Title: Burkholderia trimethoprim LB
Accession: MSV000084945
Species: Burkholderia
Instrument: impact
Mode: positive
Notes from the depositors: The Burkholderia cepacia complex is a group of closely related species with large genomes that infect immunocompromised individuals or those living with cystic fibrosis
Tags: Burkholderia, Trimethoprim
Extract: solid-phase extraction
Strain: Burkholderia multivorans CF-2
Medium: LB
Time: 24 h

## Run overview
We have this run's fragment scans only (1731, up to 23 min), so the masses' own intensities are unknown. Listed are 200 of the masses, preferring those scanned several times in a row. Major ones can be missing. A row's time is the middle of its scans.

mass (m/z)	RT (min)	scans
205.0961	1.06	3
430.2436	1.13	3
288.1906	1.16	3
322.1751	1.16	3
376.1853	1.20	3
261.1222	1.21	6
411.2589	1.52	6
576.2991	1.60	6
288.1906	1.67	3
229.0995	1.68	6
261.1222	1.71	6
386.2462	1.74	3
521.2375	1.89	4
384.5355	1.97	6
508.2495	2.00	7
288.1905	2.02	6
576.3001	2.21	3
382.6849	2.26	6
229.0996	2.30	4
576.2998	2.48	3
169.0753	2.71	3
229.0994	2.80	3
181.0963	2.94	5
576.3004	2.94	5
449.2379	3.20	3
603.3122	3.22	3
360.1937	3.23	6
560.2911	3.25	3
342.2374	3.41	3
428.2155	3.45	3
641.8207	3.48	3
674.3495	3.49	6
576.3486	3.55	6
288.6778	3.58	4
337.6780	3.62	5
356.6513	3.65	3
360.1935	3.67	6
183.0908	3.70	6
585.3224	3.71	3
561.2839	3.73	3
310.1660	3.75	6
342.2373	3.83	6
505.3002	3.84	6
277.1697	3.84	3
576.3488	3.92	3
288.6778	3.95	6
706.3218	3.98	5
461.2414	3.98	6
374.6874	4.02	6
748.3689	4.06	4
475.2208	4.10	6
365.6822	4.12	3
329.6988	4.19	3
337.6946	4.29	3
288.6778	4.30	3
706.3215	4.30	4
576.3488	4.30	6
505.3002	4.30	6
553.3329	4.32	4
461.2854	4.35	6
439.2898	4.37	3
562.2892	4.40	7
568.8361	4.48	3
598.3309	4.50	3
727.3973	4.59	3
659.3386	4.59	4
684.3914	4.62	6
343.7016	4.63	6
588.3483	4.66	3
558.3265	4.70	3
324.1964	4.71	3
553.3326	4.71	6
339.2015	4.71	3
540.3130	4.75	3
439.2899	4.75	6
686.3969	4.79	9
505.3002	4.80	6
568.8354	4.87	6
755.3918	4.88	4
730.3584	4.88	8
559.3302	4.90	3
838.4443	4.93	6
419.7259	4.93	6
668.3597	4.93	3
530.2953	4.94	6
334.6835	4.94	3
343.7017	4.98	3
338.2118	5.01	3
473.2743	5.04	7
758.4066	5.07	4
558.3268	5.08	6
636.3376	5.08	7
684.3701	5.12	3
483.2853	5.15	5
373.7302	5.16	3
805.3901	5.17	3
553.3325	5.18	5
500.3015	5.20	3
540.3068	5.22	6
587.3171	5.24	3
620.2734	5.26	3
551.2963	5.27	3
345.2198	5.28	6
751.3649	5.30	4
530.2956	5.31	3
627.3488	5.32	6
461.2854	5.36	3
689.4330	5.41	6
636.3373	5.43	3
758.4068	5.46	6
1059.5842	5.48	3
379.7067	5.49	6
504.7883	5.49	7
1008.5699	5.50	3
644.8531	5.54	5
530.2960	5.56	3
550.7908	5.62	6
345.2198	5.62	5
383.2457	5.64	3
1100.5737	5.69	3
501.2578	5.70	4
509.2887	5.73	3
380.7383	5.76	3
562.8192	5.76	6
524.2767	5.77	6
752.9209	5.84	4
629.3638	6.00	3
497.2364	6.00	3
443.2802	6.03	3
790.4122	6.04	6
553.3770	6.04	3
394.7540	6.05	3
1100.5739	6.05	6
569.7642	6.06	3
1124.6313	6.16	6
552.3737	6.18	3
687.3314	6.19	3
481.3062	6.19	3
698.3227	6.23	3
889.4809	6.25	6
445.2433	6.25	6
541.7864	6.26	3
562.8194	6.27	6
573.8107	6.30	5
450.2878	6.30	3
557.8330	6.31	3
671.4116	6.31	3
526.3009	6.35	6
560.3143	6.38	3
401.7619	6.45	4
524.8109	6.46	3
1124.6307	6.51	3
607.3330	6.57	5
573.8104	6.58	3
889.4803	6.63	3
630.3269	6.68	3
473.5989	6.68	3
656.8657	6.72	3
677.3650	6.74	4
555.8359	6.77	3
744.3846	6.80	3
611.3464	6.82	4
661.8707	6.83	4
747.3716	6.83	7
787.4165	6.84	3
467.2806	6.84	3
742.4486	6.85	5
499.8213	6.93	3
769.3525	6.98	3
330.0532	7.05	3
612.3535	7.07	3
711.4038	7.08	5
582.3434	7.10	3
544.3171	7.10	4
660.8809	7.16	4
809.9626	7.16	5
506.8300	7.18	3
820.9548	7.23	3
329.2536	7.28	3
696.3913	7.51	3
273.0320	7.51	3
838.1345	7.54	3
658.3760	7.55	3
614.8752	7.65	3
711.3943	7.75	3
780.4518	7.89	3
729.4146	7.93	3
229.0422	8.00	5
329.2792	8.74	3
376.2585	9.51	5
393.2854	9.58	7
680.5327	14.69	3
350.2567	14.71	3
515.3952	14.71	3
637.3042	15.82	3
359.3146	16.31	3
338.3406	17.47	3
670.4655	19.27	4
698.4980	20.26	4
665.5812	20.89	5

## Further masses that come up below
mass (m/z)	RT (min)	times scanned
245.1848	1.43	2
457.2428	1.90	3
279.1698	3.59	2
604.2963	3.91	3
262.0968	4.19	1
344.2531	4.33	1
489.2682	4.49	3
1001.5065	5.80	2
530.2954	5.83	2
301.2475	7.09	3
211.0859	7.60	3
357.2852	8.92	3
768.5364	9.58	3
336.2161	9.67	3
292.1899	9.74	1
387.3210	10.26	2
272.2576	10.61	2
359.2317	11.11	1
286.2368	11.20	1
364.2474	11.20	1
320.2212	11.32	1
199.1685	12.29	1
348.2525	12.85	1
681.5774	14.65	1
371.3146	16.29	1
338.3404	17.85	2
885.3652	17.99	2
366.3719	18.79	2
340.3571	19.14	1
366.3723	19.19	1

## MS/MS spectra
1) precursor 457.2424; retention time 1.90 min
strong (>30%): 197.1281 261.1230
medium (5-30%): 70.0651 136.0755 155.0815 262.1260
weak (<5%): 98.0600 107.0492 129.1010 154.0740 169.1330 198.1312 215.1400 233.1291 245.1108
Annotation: [M+H]+ of C24H32N4O5; a weak lead is Mabetailiamide, CC(C)C1NC(=O)C2CCCN2C(=O)C(Cc2ccc(O)cc2)NC(=O)C2CCCN2C1=O or something close to it. Estimated probability 0.60. Class: Carboxylic acids and derivatives.
Annotated peaks:
m/z 70.0651 C4H8N+
m/z 107.0492 C7H7O+
m/z 136.0755 C8H10NO+
m/z 155.0815 C7H11N2O2+
m/z 197.1281 C10H17N2O2+
m/z 261.1230 C14H17N2O3+

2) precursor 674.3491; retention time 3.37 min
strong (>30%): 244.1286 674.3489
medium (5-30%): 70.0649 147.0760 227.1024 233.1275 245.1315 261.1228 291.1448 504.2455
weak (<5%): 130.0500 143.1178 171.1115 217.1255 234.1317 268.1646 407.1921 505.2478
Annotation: [M+H]+ of C32H47N7O9; a weak lead is CC(N)C(=O)NC(C(=O)N1CCCC1C(=O)NC(Cc1ccc(O)cc1)C(=O)N1CCCC1C(=O)NC(CCC(N)=O)C(=O)O)C(C)C or something close to it. Estimated probability 0.55.
Annotated peaks:
m/z 70.0649 C4H8N+
m/z 143.1178 C7H15N2O+
m/z 147.0760 C5H11N2O3+
m/z 233.1275 C13H17N2O2+
m/z 261.1228 C14H17N2O3+
m/z 674.3489 C32H48N7O9+ precursor

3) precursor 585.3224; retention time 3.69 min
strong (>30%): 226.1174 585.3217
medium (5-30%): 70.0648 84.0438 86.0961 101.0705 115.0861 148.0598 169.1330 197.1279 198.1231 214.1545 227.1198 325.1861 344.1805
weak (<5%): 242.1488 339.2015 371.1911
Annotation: [M+H]+ of C26H44N6O9; a weak lead is CC(C)CC(NC(=O)C(CCC(N)=O)NC(=O)C1CCCN1C(=O)C(N)C(C)C)C(=O)NC(CCC(=O)O)C(=O)O or something close to it. Estimated probability 0.52. Class: Polypeptides.
Annotated peaks:
m/z 70.0648 C4H8N+
m/z 84.0438 C4H6NO+
m/z 86.0961 C5H12N+
m/z 101.0705 C4H9N2O+
m/z 115.0861 C5H11N2O+
m/z 148.0598 C5H10NO4+
m/z 169.1330 C9H17N2O+
m/z 197.1279 C10H17N2O2+
m/z 198.1231 C9H16N3O2+
m/z 214.1545 C10H20N3O2+
m/z 226.1174 C10H16N3O3+
m/z 242.1488 C11H20N3O3+
m/z 344.1805 C15H26N3O6+
m/z 371.1911 C16H27N4O6+
m/z 585.3217 C26H45N6O9+ precursor
Candidates for C26H44N6O9 [M+H]+, with the chance of each:
CC(C)CC(NC(=O)C(CCC(N)=O)NC(=O)C1CCCN1C(=O)C(N)C(C)C)C(=O)NC(CCC(=O)O)C(=O)O 14%
something else 86%

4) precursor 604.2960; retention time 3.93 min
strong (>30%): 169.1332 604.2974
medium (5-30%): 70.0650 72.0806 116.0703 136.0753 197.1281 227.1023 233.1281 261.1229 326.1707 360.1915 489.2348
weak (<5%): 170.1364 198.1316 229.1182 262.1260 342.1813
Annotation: Likely beta-casochemotide-1, CC(C)C(NC(=O)C1CCCN1C(=O)C(N)Cc1ccc(O)cc1)C(=O)NC(CCC(=O)O)C(=O)N1CCCC1C(=O)O or a close isomer (C29H41N5O9, [M+H]+). Estimated probability 0.77. Class: Polypeptides.
Annotated peaks:
m/z 70.0650 C4H8N+
m/z 72.0806 C4H10N+
m/z 116.0703 C5H10NO2+
m/z 136.0753 C8H10NO+
m/z 169.1332 C9H17N2O+
m/z 197.1281 C10H17N2O2+
m/z 227.1023 C10H15N2O4+
m/z 229.1182 C10H17N2O4+
m/z 233.1281 C13H17N2O2+
m/z 261.1229 C14H17N2O3+
m/z 326.1707 C15H24N3O5+
m/z 342.1813 C19H24N3O3+
m/z 360.1915 C19H26N3O4+
m/z 489.2348 C24H33N4O7+
m/z 604.2974 C29H42N5O9+ precursor

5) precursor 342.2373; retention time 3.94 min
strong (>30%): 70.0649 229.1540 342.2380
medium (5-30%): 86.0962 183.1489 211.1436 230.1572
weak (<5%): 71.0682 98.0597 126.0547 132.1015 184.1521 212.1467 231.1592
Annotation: [M+H]+, C17H31N3O4, C1CCC(C(=O)NC(C(=O)O)C(C)CC)N1C(=O)C(N)C(C)CC, diprotin A [level 2] Stereochemistry is not determined.
Annotated peaks:
m/z 70.0649 C4H8N+
m/z 86.0962 C5H12N+
m/z 98.0597 C5H8NO+
m/z 126.0547 C6H8NO2+
m/z 132.1015 C6H14NO2+
m/z 211.1436 C11H19N2O2+
m/z 342.2380 C17H32N3O4+ precursor

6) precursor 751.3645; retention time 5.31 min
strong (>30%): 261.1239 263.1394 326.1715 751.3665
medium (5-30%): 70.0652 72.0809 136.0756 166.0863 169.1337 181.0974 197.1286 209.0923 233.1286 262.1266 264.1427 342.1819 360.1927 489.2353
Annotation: Likely CC(C)C(NC(=O)C1CCCN1C(=O)C(N)Cc1ccc(O)cc1)C(=O)NC(CCC(=O)O)C(=O)N1CCCC1C(=O)NC(Cc1ccccc1)C(=O)O or a close isomer (C38H50N6O10, [M+H]+). Estimated probability 0.72.
Annotated peaks:
m/z 70.0652 C4H8N+
m/z 72.0809 C4H10N+
m/z 136.0756 C8H10NO+
m/z 166.0863 C9H12NO2+
m/z 169.1337 C9H17N2O+
m/z 181.0974 C9H13N2O2+
m/z 197.1286 C10H17N2O2+
m/z 209.0923 C10H13N2O3+
m/z 233.1286 C13H17N2O2+
m/z 261.1239 C14H17N2O3+
m/z 263.1394 C14H19N2O3+
m/z 751.3665 C38H51N6O10+ precursor

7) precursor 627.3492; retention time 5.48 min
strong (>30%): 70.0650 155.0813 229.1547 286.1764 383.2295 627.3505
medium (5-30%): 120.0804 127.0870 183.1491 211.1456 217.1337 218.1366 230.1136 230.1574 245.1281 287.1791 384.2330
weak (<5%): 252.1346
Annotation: Likely Isoleucine, L-prolyl-phenylalanyl-prolylglycyl-prolyl-, CCC(C)C(NC(=O)C1CCCN1C(=O)CNC(=O)C1CCCN1C(=O)C(Cc1ccccc1)NC(=O)C1CCCN1)C(=O)O or a close isomer (C32H46N6O7, [M+H]+). Estimated probability 0.73.
Annotated peaks:
m/z 70.0650 C4H8N+
m/z 127.0870 C6H11N2O+
m/z 155.0813 C7H11N2O2+
m/z 217.1337 C13H17N2O+
m/z 230.1136 C9H16N3O4+
m/z 245.1281 C14H17N2O2+
m/z 252.1346 C12H18N3O3+
m/z 286.1764 C13H24N3O4+
m/z 627.3505 C32H47N6O7+ precursor

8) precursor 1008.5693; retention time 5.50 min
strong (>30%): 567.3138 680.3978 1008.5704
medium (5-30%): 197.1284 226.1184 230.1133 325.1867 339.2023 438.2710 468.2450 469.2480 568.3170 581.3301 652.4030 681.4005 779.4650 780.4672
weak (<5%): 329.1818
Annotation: [M+H]+ of C46H77N11O14; a weak lead is CCC(C)C(NC(=O)C(CCC(=O)O)NC(=O)C(CC(C)C)NC(=O)C(CCC(N)=O)NC(=O)C1CCCN1C(=O)C(N)C(C)C)C(=O)NC(C(=O)N1CCCC1C(=O)NC(CC(N)=O)C(=O)O)C(C)C or something close to it. Estimated probability 0.51.
Annotated peaks:
m/z 197.1284 C10H17N2O2+
m/z 226.1184 C10H16N3O3+
m/z 1008.5704 C46H78N11O14+ precursor
Candidates for C46H77N11O14 [M+H]+, with the chance of each:
CCC(C)C(NC(=O)C(CCC(=O)O)NC(=O)C(CC(C)C)NC(=O)C(CCC(N)=O)NC(=O)C1CCCN1C(=O)C(N)C(C)C)C(=O)NC(C(=O)N1CCCC1C(=O)NC(CC(N)=O)C(=O)O)C(C)C 26%
something else 74%

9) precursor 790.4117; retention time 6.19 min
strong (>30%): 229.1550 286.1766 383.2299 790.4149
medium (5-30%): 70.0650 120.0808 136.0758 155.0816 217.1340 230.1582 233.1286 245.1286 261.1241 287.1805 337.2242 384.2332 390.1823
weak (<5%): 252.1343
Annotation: Likely CCC(C)C(NC(=O)C1CCCN1C(=O)CNC(=O)C1CCCN1C(=O)C(Cc1ccccc1)NC(=O)C1CCCN1C(=O)C(N)Cc1ccc(O)cc1)C(=O)O or a close isomer (C41H55N7O9, [M+H]+). Estimated probability 0.73.
Annotated peaks:
m/z 70.0650 C4H8N+
m/z 136.0758 C8H10NO+
m/z 155.0816 C7H11N2O2+
m/z 217.1340 C13H17N2O+
m/z 233.1286 C13H17N2O2+
m/z 245.1286 C14H17N2O2+
m/z 252.1343 C12H18N3O3+
m/z 261.1241 C14H17N2O3+
m/z 790.4149 C41H56N7O9+ precursor

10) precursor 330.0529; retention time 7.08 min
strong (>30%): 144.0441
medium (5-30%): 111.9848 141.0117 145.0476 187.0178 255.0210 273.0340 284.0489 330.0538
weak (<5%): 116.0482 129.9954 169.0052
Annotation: Likely Indolokine A3, O=C(O)CNC(=O)c1csc(C(=O)c2c[nH]c3ccccc23)n1 (C15H11N3O4S, [M+H]+). Estimated probability 0.79.
Annotated peaks:
m/z 111.9848 C4H2NOS+
m/z 141.0117 C5H5N2OS+
m/z 144.0441 C9H6NO+
m/z 255.0210 C13H7N2O2S+ (C2H5NO2 lost)
m/z 284.0489 C14H10N3O2S+ (CH2O2 lost)
m/z 330.0538 C15H12N3O4S+ precursor
Candidates for C15H11N3O4S [M+H]+, with the chance of each:
Indolokine A3, O=C(O)CNC(=O)c1csc(C(=O)c2c[nH]c3ccccc23)n1 79%
something else 21%

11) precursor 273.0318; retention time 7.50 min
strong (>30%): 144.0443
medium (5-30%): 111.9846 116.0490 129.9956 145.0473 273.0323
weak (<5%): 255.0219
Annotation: Likely Indolokine A5, O=C(O)c1csc(C(=O)c2c[nH]c3ccccc23)n1 (C13H8N2O3S, [M+H]+). Estimated probability 0.74. Class: Indoles and derivatives.
Annotated peaks:
m/z 111.9846 C4H2NOS+
m/z 116.0490 C8H6N+
m/z 129.9956 C4H4NO2S+
m/z 144.0443 C9H6NO+
m/z 255.0219 C13H7N2O2S+ (H2O lost)
m/z 273.0323 C13H9N2O3S+ precursor
Candidates for C13H8N2O3S [M+H]+, with the chance of each:
Indolokine A5, O=C(O)c1csc(C(=O)c2c[nH]c3ccccc23)n1 74%
1H-indole-3-carbonyl 1,3-thiazole-4-carboxylate, O=C(OC(=O)c1c[nH]c2ccccc12)c1cscn1 3%
something else 23%

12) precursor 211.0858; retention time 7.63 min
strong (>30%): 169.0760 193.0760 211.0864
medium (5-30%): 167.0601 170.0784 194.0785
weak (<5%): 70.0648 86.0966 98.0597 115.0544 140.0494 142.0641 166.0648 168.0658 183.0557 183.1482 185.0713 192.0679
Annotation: C13H10N2O, seen as [M+H]+. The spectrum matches 1-acetyl beta carboline, CC(=O)c1nccc2c1[nH]c1ccccc12 (MSI level 2).
Annotated peaks:
m/z 166.0648 C12H8N+ (CH3NO lost)
m/z 167.0601 C11H7N2+ (C2H4O lost)
m/z 169.0760 C11H9N2+ (C2H2O lost)
m/z 185.0713 C11H9N2O+ (C2H2 lost)
m/z 193.0760 C13H9N2+ (H2O lost)
m/z 211.0864 C13H11N2O+ precursor

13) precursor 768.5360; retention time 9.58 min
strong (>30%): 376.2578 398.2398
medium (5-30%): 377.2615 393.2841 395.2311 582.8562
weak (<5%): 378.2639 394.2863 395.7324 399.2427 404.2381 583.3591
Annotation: [2M+NH4]+ of C21H33N3O3; best candidate, uncertain: CC(C)(C)C(=O)Nc1cc(NC(=O)C(C)(C)C)cc(NC(=O)C(C)(C)C)c1. Estimated probability 0.63. Class: Benzene and substituted derivatives. This ion alone may not settle the call.
Annotated peaks:
m/z 376.2578 C21H34N3O3+
m/z 393.2841 C21H37N4O3+
m/z 395.2311 C24H31N2O3+
m/z 398.2398 C18H32N5O5+

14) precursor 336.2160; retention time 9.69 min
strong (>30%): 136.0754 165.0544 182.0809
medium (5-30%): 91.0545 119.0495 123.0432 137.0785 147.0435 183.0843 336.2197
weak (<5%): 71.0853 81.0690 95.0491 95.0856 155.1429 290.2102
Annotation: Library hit: C10:0 N-Acyl Tyrosine; C19H29NO4; [M+H]+; CCCCCCCCCC(=O)NC(Cc1ccc(O)cc1)C(=O)O.
Annotated peaks:
m/z 71.0853 C5H11+
m/z 81.0690 C6H9+
m/z 91.0545 C7H7+ benzyl/tropylium
m/z 95.0491 C6H7O+
m/z 95.0856 C7H11+
m/z 119.0495 C8H7O+
m/z 123.0432 C7H7O2+
m/z 136.0754 C8H10NO+ tyrosine immonium
m/z 147.0435 C9H7O2+
m/z 155.1429 C10H19O+
m/z 165.0544 C9H9O3+
m/z 182.0809 C9H12NO3+
m/z 290.2102 C18H28NO2+ (CH2O2 lost)
m/z 336.2197 C19H30NO4+ precursor

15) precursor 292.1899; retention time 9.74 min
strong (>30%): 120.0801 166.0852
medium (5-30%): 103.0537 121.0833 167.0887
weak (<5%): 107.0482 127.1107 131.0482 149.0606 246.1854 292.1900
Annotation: [M+H]+ of Phe-C8:0 (C17H25NO3); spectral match. CCCCCCCC(=O)NC(Cc1ccccc1)C(=O)O.
Annotated peaks:
m/z 103.0537 C8H7+
m/z 107.0482 C7H7O+
m/z 131.0482 C9H7O+
m/z 166.0852 C9H12NO2+
m/z 292.1900 C17H26NO3+ precursor

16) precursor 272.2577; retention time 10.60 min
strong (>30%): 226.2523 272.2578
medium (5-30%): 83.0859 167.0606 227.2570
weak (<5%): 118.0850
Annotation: [M+H]+ of C16H33NO2; a weak lead is 2-aminohexadecanoic acid, CCCCCCCCCCCCCCC(N)C(=O)O or something close to it. Estimated probability 0.52.
Annotated peaks:
m/z 83.0859 C6H11+
m/z 118.0850 C5H12NO2+
m/z 226.2523 C15H32N+ (CH2O2 lost)
m/z 272.2578 C16H34NO2+ precursor

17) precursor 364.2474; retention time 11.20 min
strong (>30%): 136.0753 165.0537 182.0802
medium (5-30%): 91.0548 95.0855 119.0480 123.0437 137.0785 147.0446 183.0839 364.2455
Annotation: [M+H]+, C21H33NO4, CCCCCCCCCCCC(=O)NC(Cc1ccc(O)cc1)C(=O)O, N-Dodecanoyl-L-Tyrosine [level 2] The spectrum does not place double bonds or branches.
Annotated peaks:
m/z 91.0548 C7H7+
m/z 95.0855 C7H11+
m/z 119.0480 C8H7O+
m/z 123.0437 C7H7O2+
m/z 136.0753 C8H10NO+
m/z 147.0446 C9H7O2+
m/z 165.0537 C9H9O3+
m/z 182.0802 C9H12NO3+
m/z 364.2455 C21H34NO4+ precursor

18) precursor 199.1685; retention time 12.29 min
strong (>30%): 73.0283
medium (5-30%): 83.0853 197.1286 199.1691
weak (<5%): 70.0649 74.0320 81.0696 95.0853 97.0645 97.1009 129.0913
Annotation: Probably FA 12:1, C12H22O2, as [M+H]+. Estimated probability 0.85.
Annotated peaks:
m/z 73.0283 C3H5O2+
m/z 83.0853 C6H11+
m/z 95.0853 C7H11+
m/z 97.1009 C7H13+
m/z 199.1691 C12H23O2+ precursor

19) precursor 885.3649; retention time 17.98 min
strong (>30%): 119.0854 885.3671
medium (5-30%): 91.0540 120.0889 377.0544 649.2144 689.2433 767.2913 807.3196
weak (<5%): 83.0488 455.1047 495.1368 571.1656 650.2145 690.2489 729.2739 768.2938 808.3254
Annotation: [M+H]+ of C53H58O8P2; best candidate, uncertain: CC(C)(c1ccccc1)c1ccc(OP2(=O)OCC3(CO2)COP(=O)(Oc2ccc(C(C)(C)c4ccccc4)cc2C(C)(C)c2ccccc2)OC3)c(C(C)(C)c2ccccc2)c1. This scan alone may not settle the call. Estimated probability 0.52.
Annotated peaks:
m/z 91.0540 C7H7+
m/z 119.0854 C9H11+
m/z 649.2144 C42H34O5P+
m/z 807.3196 C47H53O8P2+ (C6H6 lost)
m/z 885.3671 C53H59O8P2+ precursor
Candidates for C53H58O8P2 [M+H]+, with the chance of each:
CC(C)(c1ccccc1)c1ccc(OP2(=O)OCC3(CO2)COP(=O)(Oc2ccc(C(C)(C)c4ccccc4)cc2C(C)(C)c2ccccc2)OC3)c(C(C)(C)c2ccccc2)c1 52%
something else 48%

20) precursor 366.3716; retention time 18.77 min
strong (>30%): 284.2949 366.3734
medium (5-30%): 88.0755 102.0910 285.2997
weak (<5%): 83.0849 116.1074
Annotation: Likely N-cyclohexyloctadecanamide, CCCCCCCCCCCCCCCCCC(=O)NC1CCCCC1 or a close isomer (C24H47NO, [M+H]+). Estimated probability 0.78. Class: Fatty Acyls.
Annotated peaks:
m/z 88.0755 C4H10NO+
m/z 102.0910 C5H12NO+
m/z 284.2949 C18H38NO+ (C6H10 lost)
m/z 366.3734 C24H48NO+ precursor

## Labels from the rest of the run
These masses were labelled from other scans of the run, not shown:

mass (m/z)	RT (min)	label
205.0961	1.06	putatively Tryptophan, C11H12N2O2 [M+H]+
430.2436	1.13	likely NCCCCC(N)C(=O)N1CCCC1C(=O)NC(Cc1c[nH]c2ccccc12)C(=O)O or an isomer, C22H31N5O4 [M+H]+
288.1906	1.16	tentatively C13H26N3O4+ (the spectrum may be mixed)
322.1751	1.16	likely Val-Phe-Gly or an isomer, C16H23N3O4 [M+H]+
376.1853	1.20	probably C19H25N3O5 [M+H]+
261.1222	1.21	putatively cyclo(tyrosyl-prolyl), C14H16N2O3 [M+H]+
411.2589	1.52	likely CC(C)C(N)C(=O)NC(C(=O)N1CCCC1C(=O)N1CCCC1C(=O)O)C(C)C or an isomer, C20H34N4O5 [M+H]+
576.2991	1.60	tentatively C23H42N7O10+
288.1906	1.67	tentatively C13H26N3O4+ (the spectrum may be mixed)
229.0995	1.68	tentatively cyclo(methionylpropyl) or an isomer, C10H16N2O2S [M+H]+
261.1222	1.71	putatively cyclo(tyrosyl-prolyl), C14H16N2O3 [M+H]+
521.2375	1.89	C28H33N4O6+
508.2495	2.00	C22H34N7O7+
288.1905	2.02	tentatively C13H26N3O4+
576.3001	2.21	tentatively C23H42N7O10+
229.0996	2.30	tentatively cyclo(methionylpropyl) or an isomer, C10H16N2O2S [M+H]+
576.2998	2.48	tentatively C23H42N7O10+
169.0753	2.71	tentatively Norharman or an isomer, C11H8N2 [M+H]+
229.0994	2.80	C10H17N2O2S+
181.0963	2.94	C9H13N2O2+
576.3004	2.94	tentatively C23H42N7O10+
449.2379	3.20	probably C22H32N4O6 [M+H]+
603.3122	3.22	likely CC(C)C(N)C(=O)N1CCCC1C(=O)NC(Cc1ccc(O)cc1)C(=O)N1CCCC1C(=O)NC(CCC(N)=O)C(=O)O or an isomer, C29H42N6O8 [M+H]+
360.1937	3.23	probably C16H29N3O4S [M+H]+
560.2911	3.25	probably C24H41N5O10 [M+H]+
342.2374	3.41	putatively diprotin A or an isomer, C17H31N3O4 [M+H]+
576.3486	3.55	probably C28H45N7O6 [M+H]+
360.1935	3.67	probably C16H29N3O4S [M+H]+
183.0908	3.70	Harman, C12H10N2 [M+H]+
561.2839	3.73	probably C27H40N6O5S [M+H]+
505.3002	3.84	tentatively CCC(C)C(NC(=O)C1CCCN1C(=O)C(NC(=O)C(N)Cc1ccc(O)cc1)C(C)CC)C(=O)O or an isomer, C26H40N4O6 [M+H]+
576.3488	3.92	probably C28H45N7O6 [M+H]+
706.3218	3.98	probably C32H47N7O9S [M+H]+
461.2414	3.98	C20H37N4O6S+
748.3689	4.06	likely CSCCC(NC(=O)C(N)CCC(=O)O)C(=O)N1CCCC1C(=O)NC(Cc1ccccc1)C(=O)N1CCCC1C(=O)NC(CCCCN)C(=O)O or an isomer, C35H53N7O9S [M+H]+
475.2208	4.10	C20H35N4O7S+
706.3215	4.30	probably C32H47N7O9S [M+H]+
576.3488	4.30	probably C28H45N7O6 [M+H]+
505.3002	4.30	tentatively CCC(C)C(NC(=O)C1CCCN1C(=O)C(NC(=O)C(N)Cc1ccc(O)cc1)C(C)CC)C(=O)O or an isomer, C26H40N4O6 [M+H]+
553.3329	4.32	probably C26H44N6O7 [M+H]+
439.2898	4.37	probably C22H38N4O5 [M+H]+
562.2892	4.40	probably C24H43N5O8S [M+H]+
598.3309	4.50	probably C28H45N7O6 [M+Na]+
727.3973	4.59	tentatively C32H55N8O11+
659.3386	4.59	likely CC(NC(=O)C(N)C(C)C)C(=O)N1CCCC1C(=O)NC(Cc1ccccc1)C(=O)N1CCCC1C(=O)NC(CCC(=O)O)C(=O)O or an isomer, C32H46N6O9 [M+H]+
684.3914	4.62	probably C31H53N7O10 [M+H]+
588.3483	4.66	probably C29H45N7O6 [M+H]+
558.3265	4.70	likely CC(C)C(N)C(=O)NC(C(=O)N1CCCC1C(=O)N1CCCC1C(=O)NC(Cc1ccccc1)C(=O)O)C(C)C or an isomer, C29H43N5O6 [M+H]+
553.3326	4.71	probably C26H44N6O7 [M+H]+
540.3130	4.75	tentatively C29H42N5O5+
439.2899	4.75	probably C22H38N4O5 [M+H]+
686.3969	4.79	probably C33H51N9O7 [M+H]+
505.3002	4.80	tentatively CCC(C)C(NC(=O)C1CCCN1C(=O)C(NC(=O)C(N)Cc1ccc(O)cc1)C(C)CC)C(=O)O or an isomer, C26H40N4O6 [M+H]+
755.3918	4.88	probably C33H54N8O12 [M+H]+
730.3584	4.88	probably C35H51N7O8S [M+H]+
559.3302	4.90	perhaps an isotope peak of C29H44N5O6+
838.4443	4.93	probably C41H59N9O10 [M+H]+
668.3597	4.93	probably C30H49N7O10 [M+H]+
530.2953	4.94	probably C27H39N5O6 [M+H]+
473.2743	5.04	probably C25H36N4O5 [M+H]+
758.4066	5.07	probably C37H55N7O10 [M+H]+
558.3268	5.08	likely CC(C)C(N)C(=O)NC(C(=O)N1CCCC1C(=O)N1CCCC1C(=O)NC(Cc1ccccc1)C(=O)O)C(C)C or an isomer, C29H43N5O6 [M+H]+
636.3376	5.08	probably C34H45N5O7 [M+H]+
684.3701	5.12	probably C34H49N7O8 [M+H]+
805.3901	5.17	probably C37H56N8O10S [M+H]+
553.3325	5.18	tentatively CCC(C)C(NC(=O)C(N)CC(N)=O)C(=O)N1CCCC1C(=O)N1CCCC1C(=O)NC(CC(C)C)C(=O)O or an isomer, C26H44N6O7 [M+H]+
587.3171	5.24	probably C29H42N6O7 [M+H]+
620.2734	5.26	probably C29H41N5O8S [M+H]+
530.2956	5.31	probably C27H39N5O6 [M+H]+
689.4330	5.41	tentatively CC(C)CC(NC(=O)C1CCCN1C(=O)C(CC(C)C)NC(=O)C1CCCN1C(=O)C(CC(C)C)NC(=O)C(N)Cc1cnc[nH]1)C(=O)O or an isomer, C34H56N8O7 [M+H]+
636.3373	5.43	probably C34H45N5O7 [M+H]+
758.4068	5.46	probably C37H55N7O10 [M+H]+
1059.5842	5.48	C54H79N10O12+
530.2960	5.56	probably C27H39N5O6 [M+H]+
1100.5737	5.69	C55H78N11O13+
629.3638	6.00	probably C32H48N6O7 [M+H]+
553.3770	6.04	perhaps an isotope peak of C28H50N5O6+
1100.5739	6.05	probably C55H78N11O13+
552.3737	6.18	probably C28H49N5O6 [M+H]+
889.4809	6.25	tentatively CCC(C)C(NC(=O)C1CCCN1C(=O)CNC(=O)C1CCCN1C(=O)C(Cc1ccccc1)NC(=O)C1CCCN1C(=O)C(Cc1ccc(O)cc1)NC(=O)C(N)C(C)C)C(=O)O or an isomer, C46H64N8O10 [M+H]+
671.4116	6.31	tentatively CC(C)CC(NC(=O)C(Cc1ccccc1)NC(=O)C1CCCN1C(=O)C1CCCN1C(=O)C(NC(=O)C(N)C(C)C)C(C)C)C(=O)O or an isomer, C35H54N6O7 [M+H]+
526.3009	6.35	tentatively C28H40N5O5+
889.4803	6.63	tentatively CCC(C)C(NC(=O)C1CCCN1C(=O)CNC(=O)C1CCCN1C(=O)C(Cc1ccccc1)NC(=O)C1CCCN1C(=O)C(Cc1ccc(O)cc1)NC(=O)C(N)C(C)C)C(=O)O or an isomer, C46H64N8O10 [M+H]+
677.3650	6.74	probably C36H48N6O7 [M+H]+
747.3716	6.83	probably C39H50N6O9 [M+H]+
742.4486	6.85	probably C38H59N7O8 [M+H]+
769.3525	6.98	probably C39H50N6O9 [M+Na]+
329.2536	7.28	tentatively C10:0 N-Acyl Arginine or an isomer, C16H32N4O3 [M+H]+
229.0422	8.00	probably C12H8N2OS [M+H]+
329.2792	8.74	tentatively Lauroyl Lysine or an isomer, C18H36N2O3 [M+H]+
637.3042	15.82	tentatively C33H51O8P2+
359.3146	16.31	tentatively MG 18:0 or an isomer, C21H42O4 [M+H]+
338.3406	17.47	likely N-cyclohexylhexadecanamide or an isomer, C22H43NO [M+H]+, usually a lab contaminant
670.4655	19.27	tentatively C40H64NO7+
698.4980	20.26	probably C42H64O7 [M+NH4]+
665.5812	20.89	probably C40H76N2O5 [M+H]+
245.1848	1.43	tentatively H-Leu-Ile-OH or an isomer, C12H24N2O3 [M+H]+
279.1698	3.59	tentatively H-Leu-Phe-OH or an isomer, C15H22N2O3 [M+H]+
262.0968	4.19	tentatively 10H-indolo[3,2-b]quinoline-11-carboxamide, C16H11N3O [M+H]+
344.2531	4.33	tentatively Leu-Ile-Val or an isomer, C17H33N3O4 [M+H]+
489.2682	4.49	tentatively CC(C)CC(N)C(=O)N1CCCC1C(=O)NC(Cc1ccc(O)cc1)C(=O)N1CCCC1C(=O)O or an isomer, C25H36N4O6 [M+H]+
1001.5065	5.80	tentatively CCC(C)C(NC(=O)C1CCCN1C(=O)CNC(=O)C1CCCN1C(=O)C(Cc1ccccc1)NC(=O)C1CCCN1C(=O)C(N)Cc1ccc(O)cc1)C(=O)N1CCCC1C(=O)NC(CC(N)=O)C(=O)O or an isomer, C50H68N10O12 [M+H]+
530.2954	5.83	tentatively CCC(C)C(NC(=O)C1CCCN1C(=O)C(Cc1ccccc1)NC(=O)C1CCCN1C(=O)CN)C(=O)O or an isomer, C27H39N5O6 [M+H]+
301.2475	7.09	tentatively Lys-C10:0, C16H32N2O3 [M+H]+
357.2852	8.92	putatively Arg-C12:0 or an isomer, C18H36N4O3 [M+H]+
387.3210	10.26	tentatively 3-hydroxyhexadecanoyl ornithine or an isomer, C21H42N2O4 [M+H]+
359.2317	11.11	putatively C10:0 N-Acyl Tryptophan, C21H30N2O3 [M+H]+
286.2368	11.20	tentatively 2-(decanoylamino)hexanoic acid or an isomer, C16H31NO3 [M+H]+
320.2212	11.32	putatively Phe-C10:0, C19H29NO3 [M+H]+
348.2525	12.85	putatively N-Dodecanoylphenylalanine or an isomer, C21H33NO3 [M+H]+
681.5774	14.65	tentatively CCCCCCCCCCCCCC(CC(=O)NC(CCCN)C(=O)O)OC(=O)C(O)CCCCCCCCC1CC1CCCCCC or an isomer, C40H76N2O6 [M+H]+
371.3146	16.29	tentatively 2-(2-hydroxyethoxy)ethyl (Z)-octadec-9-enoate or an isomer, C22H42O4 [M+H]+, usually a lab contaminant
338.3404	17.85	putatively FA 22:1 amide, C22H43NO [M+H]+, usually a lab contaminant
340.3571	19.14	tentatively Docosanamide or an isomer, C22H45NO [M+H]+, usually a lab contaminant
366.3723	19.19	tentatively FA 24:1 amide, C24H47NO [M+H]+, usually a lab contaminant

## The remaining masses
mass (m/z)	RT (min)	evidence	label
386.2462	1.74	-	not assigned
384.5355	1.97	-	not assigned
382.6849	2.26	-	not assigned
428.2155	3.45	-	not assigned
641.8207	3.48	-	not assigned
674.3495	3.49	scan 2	tentatively CC(N)C(=O)NC(C(=O)N1CCCC1C(=O)NC(Cc1ccc(O)cc1)C(=O)N1CCCC1C(=O)NC(CCC(N)=O)C(=O)O)C(C)C or an isomer, C32H47N7O9 [M+H]+
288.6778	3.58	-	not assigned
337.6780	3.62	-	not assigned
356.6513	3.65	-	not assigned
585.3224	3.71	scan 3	tentatively CC(C)CC(NC(=O)C(CCC(N)=O)NC(=O)C1CCCN1C(=O)C(N)C(C)C)C(=O)NC(CCC(=O)O)C(=O)O or an isomer, C26H44N6O9 [M+H]+
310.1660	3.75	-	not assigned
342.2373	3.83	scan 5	putatively diprotin A or an isomer, C17H31N3O4 [M+H]+
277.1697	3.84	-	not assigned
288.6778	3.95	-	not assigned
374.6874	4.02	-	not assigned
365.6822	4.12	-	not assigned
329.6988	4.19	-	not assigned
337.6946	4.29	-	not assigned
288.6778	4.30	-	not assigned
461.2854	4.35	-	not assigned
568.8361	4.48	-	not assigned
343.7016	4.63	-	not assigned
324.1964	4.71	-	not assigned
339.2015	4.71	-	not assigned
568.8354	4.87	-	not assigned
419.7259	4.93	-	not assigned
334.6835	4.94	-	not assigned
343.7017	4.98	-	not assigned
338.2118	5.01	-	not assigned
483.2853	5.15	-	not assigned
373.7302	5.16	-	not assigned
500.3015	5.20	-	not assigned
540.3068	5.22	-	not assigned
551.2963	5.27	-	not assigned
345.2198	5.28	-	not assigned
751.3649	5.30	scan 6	likely CC(C)C(NC(=O)C1CCCN1C(=O)C(N)Cc1ccc(O)cc1)C(=O)NC(CCC(=O)O)C(=O)N1CCCC1C(=O)NC(Cc1ccccc1)C(=O)O or an isomer, C38H50N6O10 [M+H]+
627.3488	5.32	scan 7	likely Isoleucine, L-prolyl-phenylalanyl-prolylglycyl-prolyl- or an isomer, C32H46N6O7 [M+H]+
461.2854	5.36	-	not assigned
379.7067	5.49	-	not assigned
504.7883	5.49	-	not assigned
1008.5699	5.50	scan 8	tentatively CCC(C)C(NC(=O)C(CCC(=O)O)NC(=O)C(CC(C)C)NC(=O)C(CCC(N)=O)NC(=O)C1CCCN1C(=O)C(N)C(C)C)C(=O)NC(C(=O)N1CCCC1C(=O)NC(CC(N)=O)C(=O)O)C(C)C or an isomer, C46H77N11O14 [M+H]+
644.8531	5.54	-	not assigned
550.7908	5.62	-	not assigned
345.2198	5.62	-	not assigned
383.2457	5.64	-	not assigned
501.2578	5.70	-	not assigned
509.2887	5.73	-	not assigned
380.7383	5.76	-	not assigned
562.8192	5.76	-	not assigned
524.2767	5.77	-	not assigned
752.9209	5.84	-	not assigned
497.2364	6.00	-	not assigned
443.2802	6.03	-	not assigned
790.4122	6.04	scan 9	likely CCC(C)C(NC(=O)C1CCCN1C(=O)CNC(=O)C1CCCN1C(=O)C(Cc1ccccc1)NC(=O)C1CCCN1C(=O)C(N)Cc1ccc(O)cc1)C(=O)O or an isomer, C41H55N7O9 [M+H]+
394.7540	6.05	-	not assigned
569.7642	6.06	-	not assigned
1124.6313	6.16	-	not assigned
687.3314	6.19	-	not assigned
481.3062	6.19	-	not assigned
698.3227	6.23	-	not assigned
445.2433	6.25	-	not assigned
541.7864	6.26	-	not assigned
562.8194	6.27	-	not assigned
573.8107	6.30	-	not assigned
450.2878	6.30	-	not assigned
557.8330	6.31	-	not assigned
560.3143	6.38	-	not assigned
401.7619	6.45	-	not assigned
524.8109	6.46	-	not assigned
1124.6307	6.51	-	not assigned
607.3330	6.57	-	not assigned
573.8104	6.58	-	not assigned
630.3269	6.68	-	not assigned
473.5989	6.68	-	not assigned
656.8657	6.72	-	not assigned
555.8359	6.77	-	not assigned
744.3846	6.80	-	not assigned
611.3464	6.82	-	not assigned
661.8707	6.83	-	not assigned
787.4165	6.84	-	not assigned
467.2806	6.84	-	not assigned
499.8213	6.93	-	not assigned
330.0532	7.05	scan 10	likely Indolokine A3, C15H11N3O4S [M+H]+
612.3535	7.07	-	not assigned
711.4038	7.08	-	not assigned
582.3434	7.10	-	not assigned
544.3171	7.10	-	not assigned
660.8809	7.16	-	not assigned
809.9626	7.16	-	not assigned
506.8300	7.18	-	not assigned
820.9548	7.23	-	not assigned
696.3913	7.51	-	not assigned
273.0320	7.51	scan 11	likely Indolokine A5, C13H8N2O3S [M+H]+
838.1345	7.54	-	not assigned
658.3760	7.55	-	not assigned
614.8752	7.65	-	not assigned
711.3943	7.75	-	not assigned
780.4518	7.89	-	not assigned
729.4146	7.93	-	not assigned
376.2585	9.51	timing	probably [M+H]+ of the molecule that gives 768.5364 (C21H33N3O3), usually a lab contaminant
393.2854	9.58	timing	probably [M+NH4]+ of the molecule that gives 768.5364 (C21H33N3O3), usually a lab contaminant
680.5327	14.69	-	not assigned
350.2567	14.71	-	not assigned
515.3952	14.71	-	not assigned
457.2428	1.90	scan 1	tentatively Mabetailiamide or an isomer, C24H32N4O5 [M+H]+
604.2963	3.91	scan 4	likely beta-casochemotide-1 or an isomer, C29H41N5O9 [M+H]+
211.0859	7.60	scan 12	putatively 1-acetyl beta carboline, C13H10N2O [M+H]+
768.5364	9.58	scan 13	tentatively CC(C)(C)C(=O)Nc1cc(NC(=O)C(C)(C)C)cc(NC(=O)C(C)(C)C)c1, C21H33N3O3 [2M+NH4]+, usually a lab contaminant
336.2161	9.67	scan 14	putatively C10:0 N-Acyl Tyrosine, C19H29NO4 [M+H]+
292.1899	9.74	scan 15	putatively Phe-C8:0, C17H25NO3 [M+H]+
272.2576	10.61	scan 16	tentatively 2-aminohexadecanoic acid or an isomer, C16H33NO2 [M+H]+
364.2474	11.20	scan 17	putatively N-Dodecanoyl-L-Tyrosine or an isomer, C21H33NO4 [M+H]+
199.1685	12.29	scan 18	likely FA 12:1, C12H22O2 [M+H]+
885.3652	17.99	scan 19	tentatively CC(C)(c1ccccc1)c1ccc(OP2(=O)OCC3(CO2)COP(=O)(Oc2ccc(C(C)(C)c4ccccc4)cc2C(C)(C)c2ccccc2)OC3)c(C(C)(C)c2ccccc2)c1, C53H58O8P2 [M+H]+, usually a lab contaminant
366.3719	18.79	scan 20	likely N-cyclohexyloctadecanamide or an isomer, C24H47NO [M+H]+, usually a lab contaminant

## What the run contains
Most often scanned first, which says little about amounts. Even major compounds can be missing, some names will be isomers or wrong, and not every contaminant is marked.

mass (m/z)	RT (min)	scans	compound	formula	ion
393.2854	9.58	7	tentatively CC(C)(C)C(=O)Nc1cc(NC(=O)C(C)(C)C)cc(NC(=O)C(C)(C)C)c1, usually a lab contaminant	C21H33N3O3	probably [M+NH4]+
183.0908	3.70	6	Harman	C12H10N2	[M+H]+
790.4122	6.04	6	likely CCC(C)C(NC(=O)C1CCCN1C(=O)CNC(=O)C1CCCN1C(=O)C(Cc1ccccc1)NC(=O)C1CCCN1C(=O)C(N)Cc1ccc(O)cc1)C(=O)O or an isomer	C41H55N7O9	[M+H]+
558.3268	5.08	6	likely CC(C)C(N)C(=O)NC(C(=O)N1CCCC1C(=O)N1CCCC1C(=O)NC(Cc1ccccc1)C(=O)O)C(C)C or an isomer	C29H43N5O6	[M+H]+
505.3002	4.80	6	tentatively CCC(C)C(NC(=O)C1CCCN1C(=O)C(NC(=O)C(N)Cc1ccc(O)cc1)C(C)CC)C(=O)O or an isomer	C26H40N4O6	[M+H]+
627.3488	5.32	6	likely Isoleucine, L-prolyl-phenylalanyl-prolylglycyl-prolyl- or an isomer	C32H46N6O7	[M+H]+
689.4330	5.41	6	tentatively CC(C)CC(NC(=O)C1CCCN1C(=O)C(CC(C)C)NC(=O)C1CCCN1C(=O)C(CC(C)C)NC(=O)C(N)Cc1cnc[nH]1)C(=O)O or an isomer	C34H56N8O7	[M+H]+
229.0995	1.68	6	tentatively cyclo(methionylpropyl) or an isomer	C10H16N2O2S	[M+H]+
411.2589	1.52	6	likely CC(C)C(N)C(=O)NC(C(=O)N1CCCC1C(=O)N1CCCC1C(=O)O)C(C)C or an isomer	C20H34N4O5	[M+H]+
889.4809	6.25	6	tentatively CCC(C)C(NC(=O)C1CCCN1C(=O)CNC(=O)C1CCCN1C(=O)C(Cc1ccccc1)NC(=O)C1CCCN1C(=O)C(Cc1ccc(O)cc1)NC(=O)C(N)C(C)C)C(=O)O or an isomer	C46H64N8O10	[M+H]+
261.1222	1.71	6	putatively cyclo(tyrosyl-prolyl)	C14H16N2O3	[M+H]+
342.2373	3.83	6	putatively diprotin A or an isomer	C17H31N3O4	[M+H]+
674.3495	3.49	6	tentatively CC(N)C(=O)NC(C(=O)N1CCCC1C(=O)NC(Cc1ccc(O)cc1)C(=O)N1CCCC1C(=O)NC(CCC(N)=O)C(=O)O)C(C)C or an isomer	C32H47N7O9	[M+H]+
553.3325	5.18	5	tentatively CCC(C)C(NC(=O)C(N)CC(N)=O)C(=O)N1CCCC1C(=O)N1CCCC1C(=O)NC(CC(C)C)C(=O)O or an isomer	C26H44N6O7	[M+H]+
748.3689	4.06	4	likely CSCCC(NC(=O)C(N)CCC(=O)O)C(=O)N1CCCC1C(=O)NC(Cc1ccccc1)C(=O)N1CCCC1C(=O)NC(CCCCN)C(=O)O or an isomer	C35H53N7O9S	[M+H]+
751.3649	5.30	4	likely CC(C)C(NC(=O)C1CCCN1C(=O)C(N)Cc1ccc(O)cc1)C(=O)NC(CCC(=O)O)C(=O)N1CCCC1C(=O)NC(Cc1ccccc1)C(=O)O or an isomer	C38H50N6O10	[M+H]+
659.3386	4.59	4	likely CC(NC(=O)C(N)C(C)C)C(=O)N1CCCC1C(=O)NC(Cc1ccccc1)C(=O)N1CCCC1C(=O)NC(CCC(=O)O)C(=O)O or an isomer	C32H46N6O9	[M+H]+
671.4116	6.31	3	tentatively CC(C)CC(NC(=O)C(Cc1ccccc1)NC(=O)C1CCCN1C(=O)C1CCCN1C(=O)C(NC(=O)C(N)C(C)C)C(C)C)C(=O)O or an isomer	C35H54N6O7	[M+H]+
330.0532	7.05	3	likely Indolokine A3	C15H11N3O4S	[M+H]+
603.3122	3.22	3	likely CC(C)C(N)C(=O)N1CCCC1C(=O)NC(Cc1ccc(O)cc1)C(=O)N1CCCC1C(=O)NC(CCC(N)=O)C(=O)O or an isomer	C29H42N6O8	[M+H]+
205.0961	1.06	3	putatively Tryptophan	C11H12N2O2	[M+H]+
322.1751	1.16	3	likely Val-Phe-Gly or an isomer	C16H23N3O4	[M+H]+
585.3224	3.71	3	tentatively CC(C)CC(NC(=O)C(CCC(N)=O)NC(=O)C1CCCN1C(=O)C(N)C(C)C)C(=O)NC(CCC(=O)O)C(=O)O or an isomer	C26H44N6O9	[M+H]+
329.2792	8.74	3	tentatively Lauroyl Lysine or an isomer	C18H36N2O3	[M+H]+
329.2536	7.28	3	tentatively C10:0 N-Acyl Arginine or an isomer	C16H32N4O3	[M+H]+
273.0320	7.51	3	likely Indolokine A5	C13H8N2O3S	[M+H]+
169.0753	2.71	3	tentatively Norharman or an isomer	C11H8N2	[M+H]+
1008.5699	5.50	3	tentatively CCC(C)C(NC(=O)C(CCC(=O)O)NC(=O)C(CC(C)C)NC(=O)C(CCC(N)=O)NC(=O)C1CCCN1C(=O)C(N)C(C)C)C(=O)NC(C(=O)N1CCCC1C(=O)NC(CC(N)=O)C(=O)O)C(C)C or an isomer	C46H77N11O14	[M+H]+
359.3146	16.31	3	tentatively MG 18:0 or an isomer	C21H42O4	[M+H]+
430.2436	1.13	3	likely NCCCCC(N)C(=O)N1CCCC1C(=O)NC(Cc1c[nH]c2ccccc12)C(=O)O or an isomer	C22H31N5O4	[M+H]+
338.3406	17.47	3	likely N-cyclohexylhexadecanamide or an isomer, usually a lab contaminant	C22H43NO	[M+H]+
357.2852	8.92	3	putatively Arg-C12:0 or an isomer	C18H36N4O3	[M+H]+
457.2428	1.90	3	tentatively Mabetailiamide or an isomer	C24H32N4O5	[M+H]+
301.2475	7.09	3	tentatively Lys-C10:0	C16H32N2O3	[M+H]+
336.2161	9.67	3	putatively C10:0 N-Acyl Tyrosine	C19H29NO4	[M+H]+
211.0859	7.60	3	putatively 1-acetyl beta carboline	C13H10N2O	[M+H]+
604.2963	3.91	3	likely beta-casochemotide-1 or an isomer	C29H41N5O9	[M+H]+
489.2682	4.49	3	tentatively CC(C)CC(N)C(=O)N1CCCC1C(=O)NC(Cc1ccc(O)cc1)C(=O)N1CCCC1C(=O)O or an isomer	C25H36N4O6	[M+H]+
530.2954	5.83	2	tentatively CCC(C)C(NC(=O)C1CCCN1C(=O)C(Cc1ccccc1)NC(=O)C1CCCN1C(=O)CN)C(=O)O or an isomer	C27H39N5O6	[M+H]+
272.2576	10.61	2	tentatively 2-aminohexadecanoic acid or an isomer	C16H33NO2	[M+H]+
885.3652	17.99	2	tentatively CC(C)(c1ccccc1)c1ccc(OP2(=O)OCC3(CO2)COP(=O)(Oc2ccc(C(C)(C)c4ccccc4)cc2C(C)(C)c2ccccc2)OC3)c(C(C)(C)c2ccccc2)c1, usually a lab contaminant	C53H58O8P2	[M+H]+
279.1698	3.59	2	tentatively H-Leu-Phe-OH or an isomer	C15H22N2O3	[M+H]+
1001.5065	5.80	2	tentatively CCC(C)C(NC(=O)C1CCCN1C(=O)CNC(=O)C1CCCN1C(=O)C(Cc1ccccc1)NC(=O)C1CCCN1C(=O)C(N)Cc1ccc(O)cc1)C(=O)N1CCCC1C(=O)NC(CC(N)=O)C(=O)O or an isomer	C50H68N10O12	[M+H]+
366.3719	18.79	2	likely N-cyclohexyloctadecanamide or an isomer, usually a lab contaminant	C24H47NO	[M+H]+
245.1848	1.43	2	tentatively H-Leu-Ile-OH or an isomer	C12H24N2O3	[M+H]+
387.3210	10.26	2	tentatively 3-hydroxyhexadecanoyl ornithine or an isomer	C21H42N2O4	[M+H]+
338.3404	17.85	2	putatively FA 22:1 amide, usually a lab contaminant	C22H43NO	[M+H]+
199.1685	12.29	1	likely FA 12:1	C12H22O2	[M+H]+
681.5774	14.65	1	tentatively CCCCCCCCCCCCCC(CC(=O)NC(CCCN)C(=O)O)OC(=O)C(O)CCCCCCCCC1CC1CCCCCC or an isomer	C40H76N2O6	[M+H]+
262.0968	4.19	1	tentatively 10H-indolo[3,2-b]quinoline-11-carboxamide	C16H11N3O	[M+H]+
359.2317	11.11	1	putatively C10:0 N-Acyl Tryptophan	C21H30N2O3	[M+H]+
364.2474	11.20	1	putatively N-Dodecanoyl-L-Tyrosine or an isomer	C21H33NO4	[M+H]+
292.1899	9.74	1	putatively Phe-C8:0	C17H25NO3	[M+H]+
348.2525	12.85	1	putatively N-Dodecanoylphenylalanine or an isomer	C21H33NO3	[M+H]+
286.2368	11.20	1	tentatively 2-(decanoylamino)hexanoic acid or an isomer	C16H31NO3	[M+H]+
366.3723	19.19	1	tentatively FA 24:1 amide, usually a lab contaminant	C24H47NO	[M+H]+
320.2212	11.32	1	putatively Phe-C10:0	C19H29NO3	[M+H]+
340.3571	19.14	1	tentatively Docosanamide or an isomer, usually a lab contaminant	C22H45NO	[M+H]+
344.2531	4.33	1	tentatively Leu-Ile-Val or an isomer	C17H33N3O4	[M+H]+
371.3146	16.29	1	tentatively 2-(2-hydroxyethoxy)ethyl (Z)-octadec-9-enoate or an isomer, usually a lab contaminant	C22H42O4	[M+H]+